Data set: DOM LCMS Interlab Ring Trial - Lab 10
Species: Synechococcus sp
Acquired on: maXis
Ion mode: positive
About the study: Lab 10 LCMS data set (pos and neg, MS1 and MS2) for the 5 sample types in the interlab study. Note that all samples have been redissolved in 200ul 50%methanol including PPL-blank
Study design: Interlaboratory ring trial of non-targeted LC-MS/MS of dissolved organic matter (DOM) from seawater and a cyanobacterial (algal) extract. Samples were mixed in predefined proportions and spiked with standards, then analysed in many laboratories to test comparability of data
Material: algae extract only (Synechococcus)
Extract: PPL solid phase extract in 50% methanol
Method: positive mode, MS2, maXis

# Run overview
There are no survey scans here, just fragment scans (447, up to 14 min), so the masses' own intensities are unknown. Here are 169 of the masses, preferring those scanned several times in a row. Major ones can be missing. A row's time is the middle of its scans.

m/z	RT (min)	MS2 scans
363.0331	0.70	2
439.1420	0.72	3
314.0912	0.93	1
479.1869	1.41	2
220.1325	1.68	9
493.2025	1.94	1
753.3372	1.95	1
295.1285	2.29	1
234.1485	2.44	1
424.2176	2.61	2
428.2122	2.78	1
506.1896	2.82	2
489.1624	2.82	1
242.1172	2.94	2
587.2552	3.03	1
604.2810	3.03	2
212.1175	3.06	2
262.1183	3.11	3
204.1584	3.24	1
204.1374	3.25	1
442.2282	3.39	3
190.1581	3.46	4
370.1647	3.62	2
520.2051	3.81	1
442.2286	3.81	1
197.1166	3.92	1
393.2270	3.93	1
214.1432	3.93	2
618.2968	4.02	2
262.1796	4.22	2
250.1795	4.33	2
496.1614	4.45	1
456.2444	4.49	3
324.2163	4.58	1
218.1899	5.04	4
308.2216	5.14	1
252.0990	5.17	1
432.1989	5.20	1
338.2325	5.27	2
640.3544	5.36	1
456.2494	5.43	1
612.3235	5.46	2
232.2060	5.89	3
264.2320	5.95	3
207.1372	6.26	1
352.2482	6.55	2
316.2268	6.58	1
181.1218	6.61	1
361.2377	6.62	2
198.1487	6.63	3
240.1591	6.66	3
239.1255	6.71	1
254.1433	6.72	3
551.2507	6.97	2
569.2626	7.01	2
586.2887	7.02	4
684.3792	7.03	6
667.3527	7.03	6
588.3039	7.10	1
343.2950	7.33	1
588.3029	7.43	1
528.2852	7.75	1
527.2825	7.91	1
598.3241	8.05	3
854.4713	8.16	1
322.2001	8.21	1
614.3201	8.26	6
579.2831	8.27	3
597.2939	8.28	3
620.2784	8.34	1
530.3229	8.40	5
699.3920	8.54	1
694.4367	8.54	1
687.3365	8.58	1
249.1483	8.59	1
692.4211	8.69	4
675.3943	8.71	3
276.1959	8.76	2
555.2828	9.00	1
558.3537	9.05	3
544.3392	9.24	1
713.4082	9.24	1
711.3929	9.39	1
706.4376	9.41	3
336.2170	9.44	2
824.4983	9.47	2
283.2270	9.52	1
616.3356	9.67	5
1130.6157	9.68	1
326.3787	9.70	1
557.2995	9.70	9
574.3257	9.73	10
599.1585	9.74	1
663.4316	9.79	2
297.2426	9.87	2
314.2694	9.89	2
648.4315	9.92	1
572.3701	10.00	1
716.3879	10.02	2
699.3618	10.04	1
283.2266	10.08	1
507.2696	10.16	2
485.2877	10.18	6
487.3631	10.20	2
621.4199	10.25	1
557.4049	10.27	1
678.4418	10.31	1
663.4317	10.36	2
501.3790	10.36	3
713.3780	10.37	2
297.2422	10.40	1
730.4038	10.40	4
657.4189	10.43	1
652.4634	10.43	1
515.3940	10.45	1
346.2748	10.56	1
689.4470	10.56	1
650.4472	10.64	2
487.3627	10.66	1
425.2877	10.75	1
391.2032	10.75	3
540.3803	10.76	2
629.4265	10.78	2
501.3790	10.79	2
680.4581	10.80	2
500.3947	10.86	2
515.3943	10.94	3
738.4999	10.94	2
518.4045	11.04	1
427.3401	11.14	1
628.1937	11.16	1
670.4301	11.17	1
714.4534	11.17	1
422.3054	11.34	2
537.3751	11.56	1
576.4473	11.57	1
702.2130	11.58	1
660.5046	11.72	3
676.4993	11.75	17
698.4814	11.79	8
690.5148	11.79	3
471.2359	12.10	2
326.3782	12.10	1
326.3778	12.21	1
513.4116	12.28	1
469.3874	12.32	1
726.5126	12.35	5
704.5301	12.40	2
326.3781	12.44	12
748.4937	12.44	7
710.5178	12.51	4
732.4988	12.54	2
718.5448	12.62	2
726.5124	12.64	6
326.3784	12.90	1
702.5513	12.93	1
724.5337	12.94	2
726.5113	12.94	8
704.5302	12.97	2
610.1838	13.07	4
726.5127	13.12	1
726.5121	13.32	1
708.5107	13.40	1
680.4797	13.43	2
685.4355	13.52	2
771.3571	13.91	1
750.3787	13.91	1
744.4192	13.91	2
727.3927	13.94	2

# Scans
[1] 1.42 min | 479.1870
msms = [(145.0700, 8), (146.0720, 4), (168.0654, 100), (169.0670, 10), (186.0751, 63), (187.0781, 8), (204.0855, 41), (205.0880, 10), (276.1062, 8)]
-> Likely (NAG)(NAM)-None, CC(=O)NC1C(OC2C(CO)OC(O)C(NC(C)=O)C2OC(C)C(=O)O)OC(CO)C(O)C1O or a close isomer (C19H32N2O13, [M+H-H2O]+). Likely class: Organooxygen compounds.
Assigned peaks:
  168.0654 C8H10NO3+
  186.0751 C8H12NO4+
  204.0855 C8H14NO5+
  276.1062 C11H18NO7+
Structure candidates, most likely first:
  (NAG)(NAM)-None, CC(=O)NC1C(OC2C(CO)OC(O)C(NC(C)=O)C2OC(C)C(=O)O)OC(CO)C(O)C1O as [M+H-H2O]+ (0.47)
  (NAG)(anNAM)-None, CC(=O)NC1C(OC2C3COC(O3)C(NC(C)=O)C2OC(C)C(=O)O)OC(CO)C(O)C1O as [M+H]+ (0.07)
  CC(=O)NC(C=O)C(OC(=O)C(C)OC1C(O)C(CO)OC(O)C1NC(C)=O)C(O)C(O)CO as [M+H-H2O]+ (0.05)
  beta-MurNAc-(1->4)-GlcpNAc, CC(=O)NC1C(O)OC(CO)C(OC2OC(CO)C(O)C(OC(C)C(=O)O)C2NC(C)=O)C1O as [M+H-H2O]+ (0.03)
  none of these (0.38)

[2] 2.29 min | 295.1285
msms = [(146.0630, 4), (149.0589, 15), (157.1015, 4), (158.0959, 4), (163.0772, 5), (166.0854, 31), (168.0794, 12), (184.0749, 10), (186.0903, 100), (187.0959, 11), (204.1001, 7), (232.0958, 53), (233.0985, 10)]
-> [M+H]+ of C14H18N2O5; a weak lead is Glutamylphenylalanine, NC(CCC(=O)NC(Cc1ccccc1)C(=O)O)C(=O)O or something close to it.
Assigned peaks:
  149.0589 C9H9O2+
  157.1015 C12H13+
  158.0959 C11H12N+
  166.0854 C9H12NO2+
  168.0794 C12H10N+
  184.0749 C12H10NO+
  186.0903 C12H12NO+
  232.0958 C13H14NO3+ (CH5NO2 lost)
Structure candidates for C14H18N2O5 [M+H]+, most likely first:
  Glutamylphenylalanine, NC(CCC(=O)NC(Cc1ccccc1)C(=O)O)C(=O)O (0.48)
  NC(=O)CCC(NC(Cc1ccccc1)C(=O)O)C(=O)O (0.03)
  none of these (0.49)

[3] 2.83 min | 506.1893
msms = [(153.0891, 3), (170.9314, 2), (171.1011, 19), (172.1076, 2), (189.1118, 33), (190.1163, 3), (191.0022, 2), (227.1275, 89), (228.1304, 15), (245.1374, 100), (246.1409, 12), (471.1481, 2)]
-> A weak lead: SQMG 9:1;O2, C18H32O13S, [M+NH4]+.
Assigned peaks:
  171.1011 C9H15O3+
  189.1118 C9H17O4+
  227.1275 C12H19O4+
  245.1374 C12H21O5+

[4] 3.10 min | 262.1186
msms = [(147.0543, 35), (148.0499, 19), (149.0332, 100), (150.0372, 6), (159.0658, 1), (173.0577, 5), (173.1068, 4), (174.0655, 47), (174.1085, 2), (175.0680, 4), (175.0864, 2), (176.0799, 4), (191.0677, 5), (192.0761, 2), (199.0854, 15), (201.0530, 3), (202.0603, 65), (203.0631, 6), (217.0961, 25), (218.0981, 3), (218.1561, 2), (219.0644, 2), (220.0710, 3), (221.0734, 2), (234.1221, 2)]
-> Level 2: Imazapyr | C13H15N3O3 | [M+H]+ | CC(C)C1(C)N=C(c2ncccc2C(=O)O)NC1=O.
Assigned peaks:
  147.0543 C8H7N2O+
  148.0499 C7H6N3O+
  149.0332 C7H5N2O2+
  173.1068 C11H13N2+ (C2H3NO3 lost)
  174.0655 C9H8N3O+ (C4H8O2 lost)
  175.0864 C10H11N2O+ (C3H5NO2 lost)
  192.0761 C9H10N3O2+ (C4H6O lost)
  199.0854 C12H11N2O+ (CH5NO2 lost)
  202.0603 C10H8N3O2+ (C3H8O lost)
  217.0961 C12H13N2O2+ (CH3NO lost)
  220.0710 C10H10N3O3+ (C3H6 lost)
  234.1221 C12H16N3O2+ (CO lost)

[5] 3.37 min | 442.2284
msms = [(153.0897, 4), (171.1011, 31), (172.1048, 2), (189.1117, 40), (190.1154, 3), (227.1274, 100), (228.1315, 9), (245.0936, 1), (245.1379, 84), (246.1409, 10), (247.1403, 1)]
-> A weak lead: MGMG 9:1;O2, C18H32O11, [M+NH4]+.
Assigned peaks:
  171.1011 C9H15O3+
  189.1117 C9H17O4+
  227.1274 C12H19O4+
  245.1379 C12H21O5+

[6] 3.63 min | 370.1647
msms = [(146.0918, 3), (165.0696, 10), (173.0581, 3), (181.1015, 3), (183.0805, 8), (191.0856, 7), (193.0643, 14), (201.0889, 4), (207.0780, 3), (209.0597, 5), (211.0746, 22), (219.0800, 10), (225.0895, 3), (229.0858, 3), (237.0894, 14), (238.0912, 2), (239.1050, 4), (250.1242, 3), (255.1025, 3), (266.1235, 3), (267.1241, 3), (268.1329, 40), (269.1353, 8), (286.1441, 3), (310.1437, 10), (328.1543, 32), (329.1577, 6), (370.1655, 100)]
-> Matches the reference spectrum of Diacetylmorphine (Heroin). Formula C21H23NO5, ion [M+H]+, structure CC(=O)Oc1ccc2c3c1OC1C(OC(C)=O)C=CC4C(C2)N(C)CCC341. Class: Alkaloids and derivatives / Morphinans.
Assigned peaks:
  165.0696 C13H9+
  183.0805 C13H11O+
  191.0856 C15H11+
  193.0643 C14H9O+
  209.0597 C14H9O2+
  211.0746 C14H11O2+
  219.0800 C16H11O+
  225.0895 C15H13O2+
  229.0858 C14H13O3+
  237.0894 C16H13O2+
  239.1050 C16H15O2+
  268.1329 C17H18NO2+
  286.1441 C17H20NO3+ (C4H4O2 lost)
  310.1437 C19H20NO3+ (C2H4O2 lost)
  328.1543 C19H22NO4+ (C2H2O lost)
  370.1655 precursor

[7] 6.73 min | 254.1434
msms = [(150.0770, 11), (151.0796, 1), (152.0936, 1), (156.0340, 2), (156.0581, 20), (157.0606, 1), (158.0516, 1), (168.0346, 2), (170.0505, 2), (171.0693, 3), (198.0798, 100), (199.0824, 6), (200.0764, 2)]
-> Level 2: Irgarol | C11H19N5S | [M+H]+ | CSc1nc(NC2CC2)nc(NC(C)(C)C)n1.
Assigned peaks:
  150.0770 C6H8N5+
  156.0581 C6H10N3S+ (C5H10N2 lost)
  171.0693 C6H11N4S+ (C5H9N lost)
  198.0798 C7H12N5S+ (C4H8 lost)

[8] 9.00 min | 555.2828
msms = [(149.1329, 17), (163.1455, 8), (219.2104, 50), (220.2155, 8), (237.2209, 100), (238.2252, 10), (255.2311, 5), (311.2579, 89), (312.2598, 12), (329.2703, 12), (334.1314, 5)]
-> A weak lead: SQMG 16:1, C25H46O11S, [M+H]+.
Assigned peaks:
  149.1329 C11H17+
  219.2104 C16H27+
  237.2209 C16H29O+
  255.2311 C16H31O2+
  311.2579 C19H35O3+

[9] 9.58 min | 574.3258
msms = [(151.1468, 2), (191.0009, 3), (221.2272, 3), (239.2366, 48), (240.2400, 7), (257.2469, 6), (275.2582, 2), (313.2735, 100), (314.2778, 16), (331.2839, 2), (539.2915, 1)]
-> A weak lead: SQMG 16:0, C25H48O11S, [M+NH4]+.
Assigned peaks:
  239.2366 C16H31O+
  257.2469 C16H33O2+
  313.2735 C19H37O3+

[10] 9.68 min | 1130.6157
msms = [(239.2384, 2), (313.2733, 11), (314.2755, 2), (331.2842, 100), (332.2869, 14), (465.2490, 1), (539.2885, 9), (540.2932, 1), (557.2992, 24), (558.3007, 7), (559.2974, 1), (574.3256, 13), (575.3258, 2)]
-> A weak lead: SQMG 16:0, C25H48O11S, [2M+NH4]+. This ion alone may not settle the call.
Assigned peaks:
  313.2733 C19H37O3+
  331.2842 C19H39O4+

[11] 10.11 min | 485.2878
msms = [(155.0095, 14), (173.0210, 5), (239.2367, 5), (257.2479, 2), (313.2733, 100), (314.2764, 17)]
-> [M+H]+ of LPG 16:0, C22H45O9P; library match, given at the level the spectrum supports.
Assigned peaks:
  155.0095 C3H8O5P+
  173.0210 C3H10O6P+
  239.2367 C16H31O+
  257.2479 C16H33O2+
  313.2733 C19H37O3+

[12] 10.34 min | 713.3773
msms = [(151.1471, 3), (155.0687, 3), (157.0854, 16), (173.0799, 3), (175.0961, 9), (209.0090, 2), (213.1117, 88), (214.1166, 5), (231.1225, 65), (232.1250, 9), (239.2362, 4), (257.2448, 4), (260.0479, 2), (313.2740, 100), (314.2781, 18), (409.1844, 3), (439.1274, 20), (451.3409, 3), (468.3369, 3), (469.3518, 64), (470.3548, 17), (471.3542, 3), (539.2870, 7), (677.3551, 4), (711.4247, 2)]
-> A weak lead: SQDG 24:1;O2, C33H60O14S, [M+H]+. This ion alone may not settle the call.
Assigned peaks:
  157.0854 C8H13O3+
  175.0961 C8H15O4+
  213.1117 C11H17O4+
  231.1225 C11H19O5+
  239.2362 C16H31O+
  313.2740 C19H37O3+
  439.1274 C17H27O11S+
  469.3518 C27H49O6+
  539.2870 C25H47O10S+
  677.3551 C33H57O12S+ (2 H2O lost)

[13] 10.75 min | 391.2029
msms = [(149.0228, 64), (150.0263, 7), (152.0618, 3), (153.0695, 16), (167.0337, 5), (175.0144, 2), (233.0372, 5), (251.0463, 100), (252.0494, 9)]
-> Level 3: C22H31O4P | [M+H]+ | Isodecyl diphenyl phosphate or isomer | CC(C)CCCCCCCOP(=O)(Oc1ccccc1)Oc1ccccc1.
Assigned peaks:
  153.0695 C12H9+
  175.0144 C6H8O4P+
  251.0463 C12H12O4P+

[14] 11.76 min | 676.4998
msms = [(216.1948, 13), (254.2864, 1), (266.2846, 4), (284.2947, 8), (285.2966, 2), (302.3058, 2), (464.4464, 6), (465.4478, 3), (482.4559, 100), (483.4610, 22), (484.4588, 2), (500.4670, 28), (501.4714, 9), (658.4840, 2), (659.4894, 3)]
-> Likely formula C36H69NO10 ([M+H]+, ion C36H70NO10+).
Assigned peaks:
  216.1948 C12H26NO2+
  284.2947 C18H38NO+
  464.4464 C30H58NO2+
  482.4559 C30H60NO3+
  500.4670 C30H62NO4+
Structure candidates for C36H69NO10 [M+H]+, most likely first:
  CCCCCCCCCCCCCCCC(O)C(COC1OC(C(=O)O)C(O)C(O)C1O)NC(=O)C(O)CCCCCCCCCC (in silico) (0.19)
  none of these (0.81)

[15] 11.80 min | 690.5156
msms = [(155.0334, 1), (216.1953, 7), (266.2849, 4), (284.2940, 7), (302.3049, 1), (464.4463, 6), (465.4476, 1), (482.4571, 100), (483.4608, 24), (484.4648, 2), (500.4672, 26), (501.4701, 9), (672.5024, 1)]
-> Probably HexCer 31:1;O4, C37H71NO10, as [M+H]+.
Assigned peaks:
  216.1953 C12H26NO2+
  284.2940 C18H38NO+
  464.4463 C30H58NO2+
  482.4571 C30H60NO3+
  500.4672 C30H62NO4+

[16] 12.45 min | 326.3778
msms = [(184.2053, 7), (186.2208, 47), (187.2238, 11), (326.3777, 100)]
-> Didecyl-dimethylammonium, CCCCCCCCCC[N+](C)(C)CCCCCCCCCC or a close isomer (C22H48N, [M]+). Likely class: Organonitrogen compounds.
Assigned peaks:
  184.2053 C12H26N+
  186.2208 C12H28N+
  326.3777 precursor
Structure candidates for C22H48N [M]+, most likely first:
  Didecyl-dimethylammonium, CCCCCCCCCC[N+](C)(C)CCCCCCCCCC (0.48)
  none of these (0.52)

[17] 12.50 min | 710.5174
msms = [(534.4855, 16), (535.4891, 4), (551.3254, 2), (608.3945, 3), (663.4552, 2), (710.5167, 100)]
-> [M+Na]+ of C38H73NO9; a weak lead is CCCCCCCCCCCCCCCC(=O)NC(COC1OC(C(=O)O)C(O)C(O)C1O)C(O)CCCCCCCCCCCCC or something close to it. Likely class: Sphingolipids.

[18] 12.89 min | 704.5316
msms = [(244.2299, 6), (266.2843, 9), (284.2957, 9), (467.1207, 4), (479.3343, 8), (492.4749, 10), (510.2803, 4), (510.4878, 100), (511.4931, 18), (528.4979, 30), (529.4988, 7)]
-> [M+H]+ of C38H73NO10; a weak lead is Alpha-Galactouronosylceramide II, CCCCCCCCCCCCCCCC(O)C(COC1OC(C(=O)O)C(O)C(O)C1O)NC(=O)C(O)CCCCCCCCCCCC or something close to it.
Assigned peaks:
  266.2843 C18H36N+
  492.4749 C32H62NO2+
  510.4878 C32H64NO3+
  528.4979 C32H66NO4+

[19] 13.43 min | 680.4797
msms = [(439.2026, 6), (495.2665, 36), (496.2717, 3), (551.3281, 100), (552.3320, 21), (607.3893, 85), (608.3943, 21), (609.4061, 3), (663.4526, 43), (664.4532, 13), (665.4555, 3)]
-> Likely Tris(2,4-di-tert-butylphenyl)phosphate, CC(C)(C)c1ccc(OP(=O)(Oc2ccc(C(C)(C)C)cc2C(C)(C)C)Oc2ccc(C(C)(C)C)cc2C(C)(C)C)c(C(C)(C)C)c1 (C42H63O4P, [M+NH4]+). Likely class: Organic phosphoric acids and derivatives.
Assigned peaks:
  439.2026 C26H32O4P+
  495.2665 C30H40O4P+
  551.3281 C34H48O4P+
  607.3893 C38H56O4P+ (C4H11N lost)
  663.4526 C42H64O4P+ (NH3 lost)
Structure candidates for C42H63O4P [M+NH4]+, most likely first:
  Tris(2,4-di-tert-butylphenyl)phosphate, CC(C)(C)c1ccc(OP(=O)(Oc2ccc(C(C)(C)C)cc2C(C)(C)C)Oc2ccc(C(C)(C)C)cc2C(C)(C)C)c(C(C)(C)C)c1 (0.80)
  none of these (0.20)

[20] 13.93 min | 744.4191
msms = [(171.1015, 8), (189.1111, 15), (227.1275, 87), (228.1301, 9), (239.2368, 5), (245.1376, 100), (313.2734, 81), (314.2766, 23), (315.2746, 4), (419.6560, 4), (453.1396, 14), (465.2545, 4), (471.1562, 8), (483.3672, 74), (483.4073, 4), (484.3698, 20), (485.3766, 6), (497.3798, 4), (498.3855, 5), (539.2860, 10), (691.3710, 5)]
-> A weak lead: SQDG 25:1;O2, C34H62O14S, [M+NH4]+.
Assigned peaks:
  171.1015 C9H15O3+
  189.1111 C9H17O4+
  227.1275 C12H19O4+
  239.2368 C16H31O+
  245.1376 C12H21O5+
  313.2734 C19H37O3+
  483.3672 C28H51O6+
  539.2860 C25H47O10S+
  691.3710 C34H59O12S+ (2 H2O + NH3 lost)

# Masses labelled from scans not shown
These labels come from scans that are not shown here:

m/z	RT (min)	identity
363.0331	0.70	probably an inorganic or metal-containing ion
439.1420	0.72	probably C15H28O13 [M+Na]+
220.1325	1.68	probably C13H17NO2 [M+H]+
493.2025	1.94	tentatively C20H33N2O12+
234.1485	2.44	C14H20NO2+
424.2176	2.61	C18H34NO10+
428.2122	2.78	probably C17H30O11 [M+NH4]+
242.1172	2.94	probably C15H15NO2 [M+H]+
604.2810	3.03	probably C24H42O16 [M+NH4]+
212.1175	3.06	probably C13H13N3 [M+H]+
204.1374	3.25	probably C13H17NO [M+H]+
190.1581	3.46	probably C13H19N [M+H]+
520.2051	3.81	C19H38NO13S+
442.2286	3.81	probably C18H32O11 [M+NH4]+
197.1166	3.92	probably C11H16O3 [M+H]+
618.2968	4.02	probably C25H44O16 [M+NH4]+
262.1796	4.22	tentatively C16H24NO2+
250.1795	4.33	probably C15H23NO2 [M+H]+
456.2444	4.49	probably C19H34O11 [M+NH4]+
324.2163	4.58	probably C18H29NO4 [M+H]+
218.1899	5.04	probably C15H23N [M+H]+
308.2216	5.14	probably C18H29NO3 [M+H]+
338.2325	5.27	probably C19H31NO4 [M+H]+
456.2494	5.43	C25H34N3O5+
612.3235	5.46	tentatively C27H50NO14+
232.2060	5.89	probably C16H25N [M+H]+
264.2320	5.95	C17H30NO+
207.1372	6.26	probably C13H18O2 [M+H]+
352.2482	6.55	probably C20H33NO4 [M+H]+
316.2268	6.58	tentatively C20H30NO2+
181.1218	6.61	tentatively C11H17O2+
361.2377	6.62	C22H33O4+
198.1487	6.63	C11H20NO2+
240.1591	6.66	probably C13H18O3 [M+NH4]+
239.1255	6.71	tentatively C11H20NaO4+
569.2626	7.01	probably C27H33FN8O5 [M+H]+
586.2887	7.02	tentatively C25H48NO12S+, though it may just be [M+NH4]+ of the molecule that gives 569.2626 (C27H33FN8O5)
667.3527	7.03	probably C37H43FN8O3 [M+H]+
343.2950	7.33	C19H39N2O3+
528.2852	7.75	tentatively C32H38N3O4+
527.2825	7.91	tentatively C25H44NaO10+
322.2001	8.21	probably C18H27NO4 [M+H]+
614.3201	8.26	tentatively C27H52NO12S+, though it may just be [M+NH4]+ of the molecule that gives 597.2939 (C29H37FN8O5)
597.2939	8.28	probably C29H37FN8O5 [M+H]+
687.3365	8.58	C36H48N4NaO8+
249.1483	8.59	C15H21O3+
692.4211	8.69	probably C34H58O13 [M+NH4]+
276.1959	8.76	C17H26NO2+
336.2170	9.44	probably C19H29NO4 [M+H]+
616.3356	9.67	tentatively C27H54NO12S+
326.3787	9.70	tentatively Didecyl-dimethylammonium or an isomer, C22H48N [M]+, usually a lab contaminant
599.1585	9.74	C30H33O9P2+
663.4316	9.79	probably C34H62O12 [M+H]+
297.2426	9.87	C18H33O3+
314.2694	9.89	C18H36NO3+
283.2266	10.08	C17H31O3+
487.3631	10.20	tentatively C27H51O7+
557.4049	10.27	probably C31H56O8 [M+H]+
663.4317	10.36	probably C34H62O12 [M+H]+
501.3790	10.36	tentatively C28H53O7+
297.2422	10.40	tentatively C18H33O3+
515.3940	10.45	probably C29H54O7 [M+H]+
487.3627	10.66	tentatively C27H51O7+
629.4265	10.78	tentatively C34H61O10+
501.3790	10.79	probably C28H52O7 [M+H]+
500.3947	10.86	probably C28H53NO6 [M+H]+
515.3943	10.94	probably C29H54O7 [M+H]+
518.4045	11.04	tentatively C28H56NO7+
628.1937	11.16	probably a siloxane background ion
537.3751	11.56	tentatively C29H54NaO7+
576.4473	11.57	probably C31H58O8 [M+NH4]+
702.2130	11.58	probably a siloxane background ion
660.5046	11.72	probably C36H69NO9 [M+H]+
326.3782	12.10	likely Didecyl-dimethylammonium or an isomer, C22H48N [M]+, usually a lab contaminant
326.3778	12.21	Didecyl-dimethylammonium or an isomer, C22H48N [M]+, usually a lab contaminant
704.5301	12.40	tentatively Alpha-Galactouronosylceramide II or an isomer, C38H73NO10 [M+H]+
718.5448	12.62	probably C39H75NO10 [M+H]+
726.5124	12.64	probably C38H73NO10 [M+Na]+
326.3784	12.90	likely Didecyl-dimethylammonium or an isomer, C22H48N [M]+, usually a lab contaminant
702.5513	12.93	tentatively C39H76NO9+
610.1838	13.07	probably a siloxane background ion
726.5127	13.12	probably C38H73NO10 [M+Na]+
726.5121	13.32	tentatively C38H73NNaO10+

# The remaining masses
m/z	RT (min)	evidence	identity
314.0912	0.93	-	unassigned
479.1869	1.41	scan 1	likely (NAG)(NAM)-None or an isomer, C19H32N2O13 [M+H-H2O]+
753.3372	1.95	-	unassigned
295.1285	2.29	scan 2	tentatively Glutamylphenylalanine or an isomer, C14H18N2O5 [M+H]+
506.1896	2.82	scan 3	tentatively SQMG 9:1;O2, C18H32O13S [M+NH4]+
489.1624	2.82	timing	probably [M+H]+ of the molecule that gives 506.1896 (tentatively SQMG 9:1;O2)
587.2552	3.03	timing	probably [M+H]+ of the molecule that gives 604.2810 (C24H42O16)
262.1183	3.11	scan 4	putatively Imazapyr, C13H15N3O3 [M+H]+
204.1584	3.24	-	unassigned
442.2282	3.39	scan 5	tentatively MGMG 9:1;O2, C18H32O11 [M+NH4]+
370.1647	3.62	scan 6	putatively Diacetylmorphine (Heroin), C21H23NO5 [M+H]+
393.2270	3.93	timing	probably [2M+H]+ of the molecule that gives 197.1166 (C11H16O3)
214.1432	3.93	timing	probably [M+NH4]+ of the molecule that gives 197.1166 (C11H16O3)
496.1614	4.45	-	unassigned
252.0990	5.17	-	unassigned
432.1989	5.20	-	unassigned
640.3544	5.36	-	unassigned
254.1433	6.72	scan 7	putatively Irgarol, C11H19N5S [M+H]+
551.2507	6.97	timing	probably [M+H-H2O]+ of the molecule that gives 569.2626 (C27H33FN8O5)
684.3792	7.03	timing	probably [M+NH4]+ of the molecule that gives 667.3527 (C37H43FN8O3)
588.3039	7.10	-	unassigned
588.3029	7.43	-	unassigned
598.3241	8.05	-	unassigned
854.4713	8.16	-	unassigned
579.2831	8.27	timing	probably [M+H-H2O]+ of the molecule that gives 597.2939 (C29H37FN8O5)
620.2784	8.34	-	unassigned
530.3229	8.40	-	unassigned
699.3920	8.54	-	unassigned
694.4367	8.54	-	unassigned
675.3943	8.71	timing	probably [M+H]+ of the molecule that gives 692.4211 (C34H58O13)
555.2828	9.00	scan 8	tentatively SQMG 16:1, C25H46O11S [M+H]+
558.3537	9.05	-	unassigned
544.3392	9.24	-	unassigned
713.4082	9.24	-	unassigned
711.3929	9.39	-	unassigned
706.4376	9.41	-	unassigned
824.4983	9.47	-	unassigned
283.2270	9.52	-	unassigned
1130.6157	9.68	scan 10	tentatively SQMG 16:0, C25H48O11S [2M+NH4]+
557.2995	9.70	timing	probably [M+H]+ of the molecule that gives 574.3257 (tentatively SQMG 16:0)
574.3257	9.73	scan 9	tentatively SQMG 16:0, C25H48O11S [M+NH4]+
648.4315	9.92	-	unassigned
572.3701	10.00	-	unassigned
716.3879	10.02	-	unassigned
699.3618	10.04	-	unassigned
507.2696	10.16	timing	probably [M+Na]+ of the molecule that gives 485.2877 (putatively LPG 16:0)
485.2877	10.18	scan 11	putatively LPG 16:0, C22H45O9P [M+H]+
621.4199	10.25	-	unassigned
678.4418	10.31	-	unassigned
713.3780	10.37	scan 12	tentatively SQDG 24:1;O2, C33H60O14S [M+H]+
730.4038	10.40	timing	probably [M+NH4]+ of the molecule that gives 713.3780 (tentatively SQDG 24:1;O2)
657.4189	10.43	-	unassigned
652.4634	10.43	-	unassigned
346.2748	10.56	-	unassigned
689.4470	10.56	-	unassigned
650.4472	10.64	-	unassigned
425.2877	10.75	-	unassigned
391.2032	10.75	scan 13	tentatively Isodecyl diphenyl phosphate or an isomer, C22H31O4P [M+H]+, usually a lab contaminant
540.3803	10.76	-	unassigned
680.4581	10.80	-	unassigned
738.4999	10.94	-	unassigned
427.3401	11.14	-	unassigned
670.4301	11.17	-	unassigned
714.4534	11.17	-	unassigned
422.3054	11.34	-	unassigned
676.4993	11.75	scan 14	probably C36H69NO10 [M+H]+
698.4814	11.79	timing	probably [M+Na]+ of the molecule that gives 676.4993 (C36H69NO10)
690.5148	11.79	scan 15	likely HexCer 31:1;O4, C37H71NO10 [M+H]+
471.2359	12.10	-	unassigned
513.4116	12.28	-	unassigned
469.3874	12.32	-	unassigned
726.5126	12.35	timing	probably [M+Na]+ of the molecule that gives 704.5301 (tentatively Alpha-Galactouronosylceramide II or an isomer)
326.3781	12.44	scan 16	Didecyl-dimethylammonium or an isomer, C22H48N [M]+, usually a lab contaminant
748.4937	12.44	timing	probably [M+2Na-H]+ of the molecule that gives 704.5301 (tentatively Alpha-Galactouronosylceramide II or an isomer)
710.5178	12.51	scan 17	tentatively CCCCCCCCCCCCCCCC(=O)NC(COC1OC(C(=O)O)C(O)C(O)C1O)C(O)CCCCCCCCCCCCC or an isomer, C38H73NO9 [M+Na]+
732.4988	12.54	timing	probably [M+2Na-H]+ of the molecule that gives 710.5178 (C38H73NO9)
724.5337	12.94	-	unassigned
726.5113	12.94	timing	probably [M+Na]+ of the molecule that gives 704.5302 (tentatively Alpha-Galactouronosylceramide II or an isomer)
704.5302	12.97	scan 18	tentatively Alpha-Galactouronosylceramide II or an isomer, C38H73NO10 [M+H]+
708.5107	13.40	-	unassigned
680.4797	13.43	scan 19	likely Tris(2,4-di-tert-butylphenyl)phosphate, C42H63O4P [M+NH4]+, usually a lab contaminant
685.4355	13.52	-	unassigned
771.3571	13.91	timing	probably [M+2Na-H]+ of the molecule that gives 744.4192 (tentatively SQDG 25:1;O2)
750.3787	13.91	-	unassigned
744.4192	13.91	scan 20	tentatively SQDG 25:1;O2, C34H62O14S [M+NH4]+
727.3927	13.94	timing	probably [M+H]+ of the molecule that gives 744.4192 (tentatively SQDG 25:1;O2)

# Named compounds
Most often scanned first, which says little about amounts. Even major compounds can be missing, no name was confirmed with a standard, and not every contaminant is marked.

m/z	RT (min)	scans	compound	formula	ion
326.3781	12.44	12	Didecyl-dimethylammonium or an isomer, usually a lab contaminant	C22H48N	[M]+
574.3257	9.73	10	tentatively SQMG 16:0	C25H48O11S	[M+NH4]+
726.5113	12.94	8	tentatively Alpha-Galactouronosylceramide II or an isomer	C38H73NO10	probably [M+Na]+
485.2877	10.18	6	putatively LPG 16:0	C22H45O9P	[M+H]+
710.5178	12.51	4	tentatively CCCCCCCCCCCCCCCC(=O)NC(COC1OC(C(=O)O)C(O)C(O)C1O)C(O)CCCCCCCCCCCCC or an isomer	C38H73NO9	[M+Na]+
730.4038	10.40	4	tentatively SQDG 24:1;O2	C33H60O14S	probably [M+NH4]+
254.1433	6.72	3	putatively Irgarol	C11H19N5S	[M+H]+
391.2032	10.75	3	tentatively Isodecyl diphenyl phosphate or an isomer, usually a lab contaminant	C22H31O4P	[M+H]+
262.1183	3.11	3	putatively Imazapyr	C13H15N3O3	[M+H]+
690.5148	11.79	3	likely HexCer 31:1;O4	C37H71NO10	[M+H]+
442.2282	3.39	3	tentatively MGMG 9:1;O2	C18H32O11	[M+NH4]+
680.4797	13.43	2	likely Tris(2,4-di-tert-butylphenyl)phosphate, usually a lab contaminant	C42H63O4P	[M+NH4]+
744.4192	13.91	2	tentatively SQDG 25:1;O2	C34H62O14S	[M+NH4]+
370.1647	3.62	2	putatively Diacetylmorphine (Heroin)	C21H23NO5	[M+H]+
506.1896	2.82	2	tentatively SQMG 9:1;O2	C18H32O13S	[M+NH4]+
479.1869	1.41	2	likely (NAG)(NAM)-None or an isomer	C19H32N2O13	[M+H-H2O]+
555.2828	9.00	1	tentatively SQMG 16:1	C25H46O11S	[M+H]+
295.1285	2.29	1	tentatively Glutamylphenylalanine or an isomer	C14H18N2O5	[M+H]+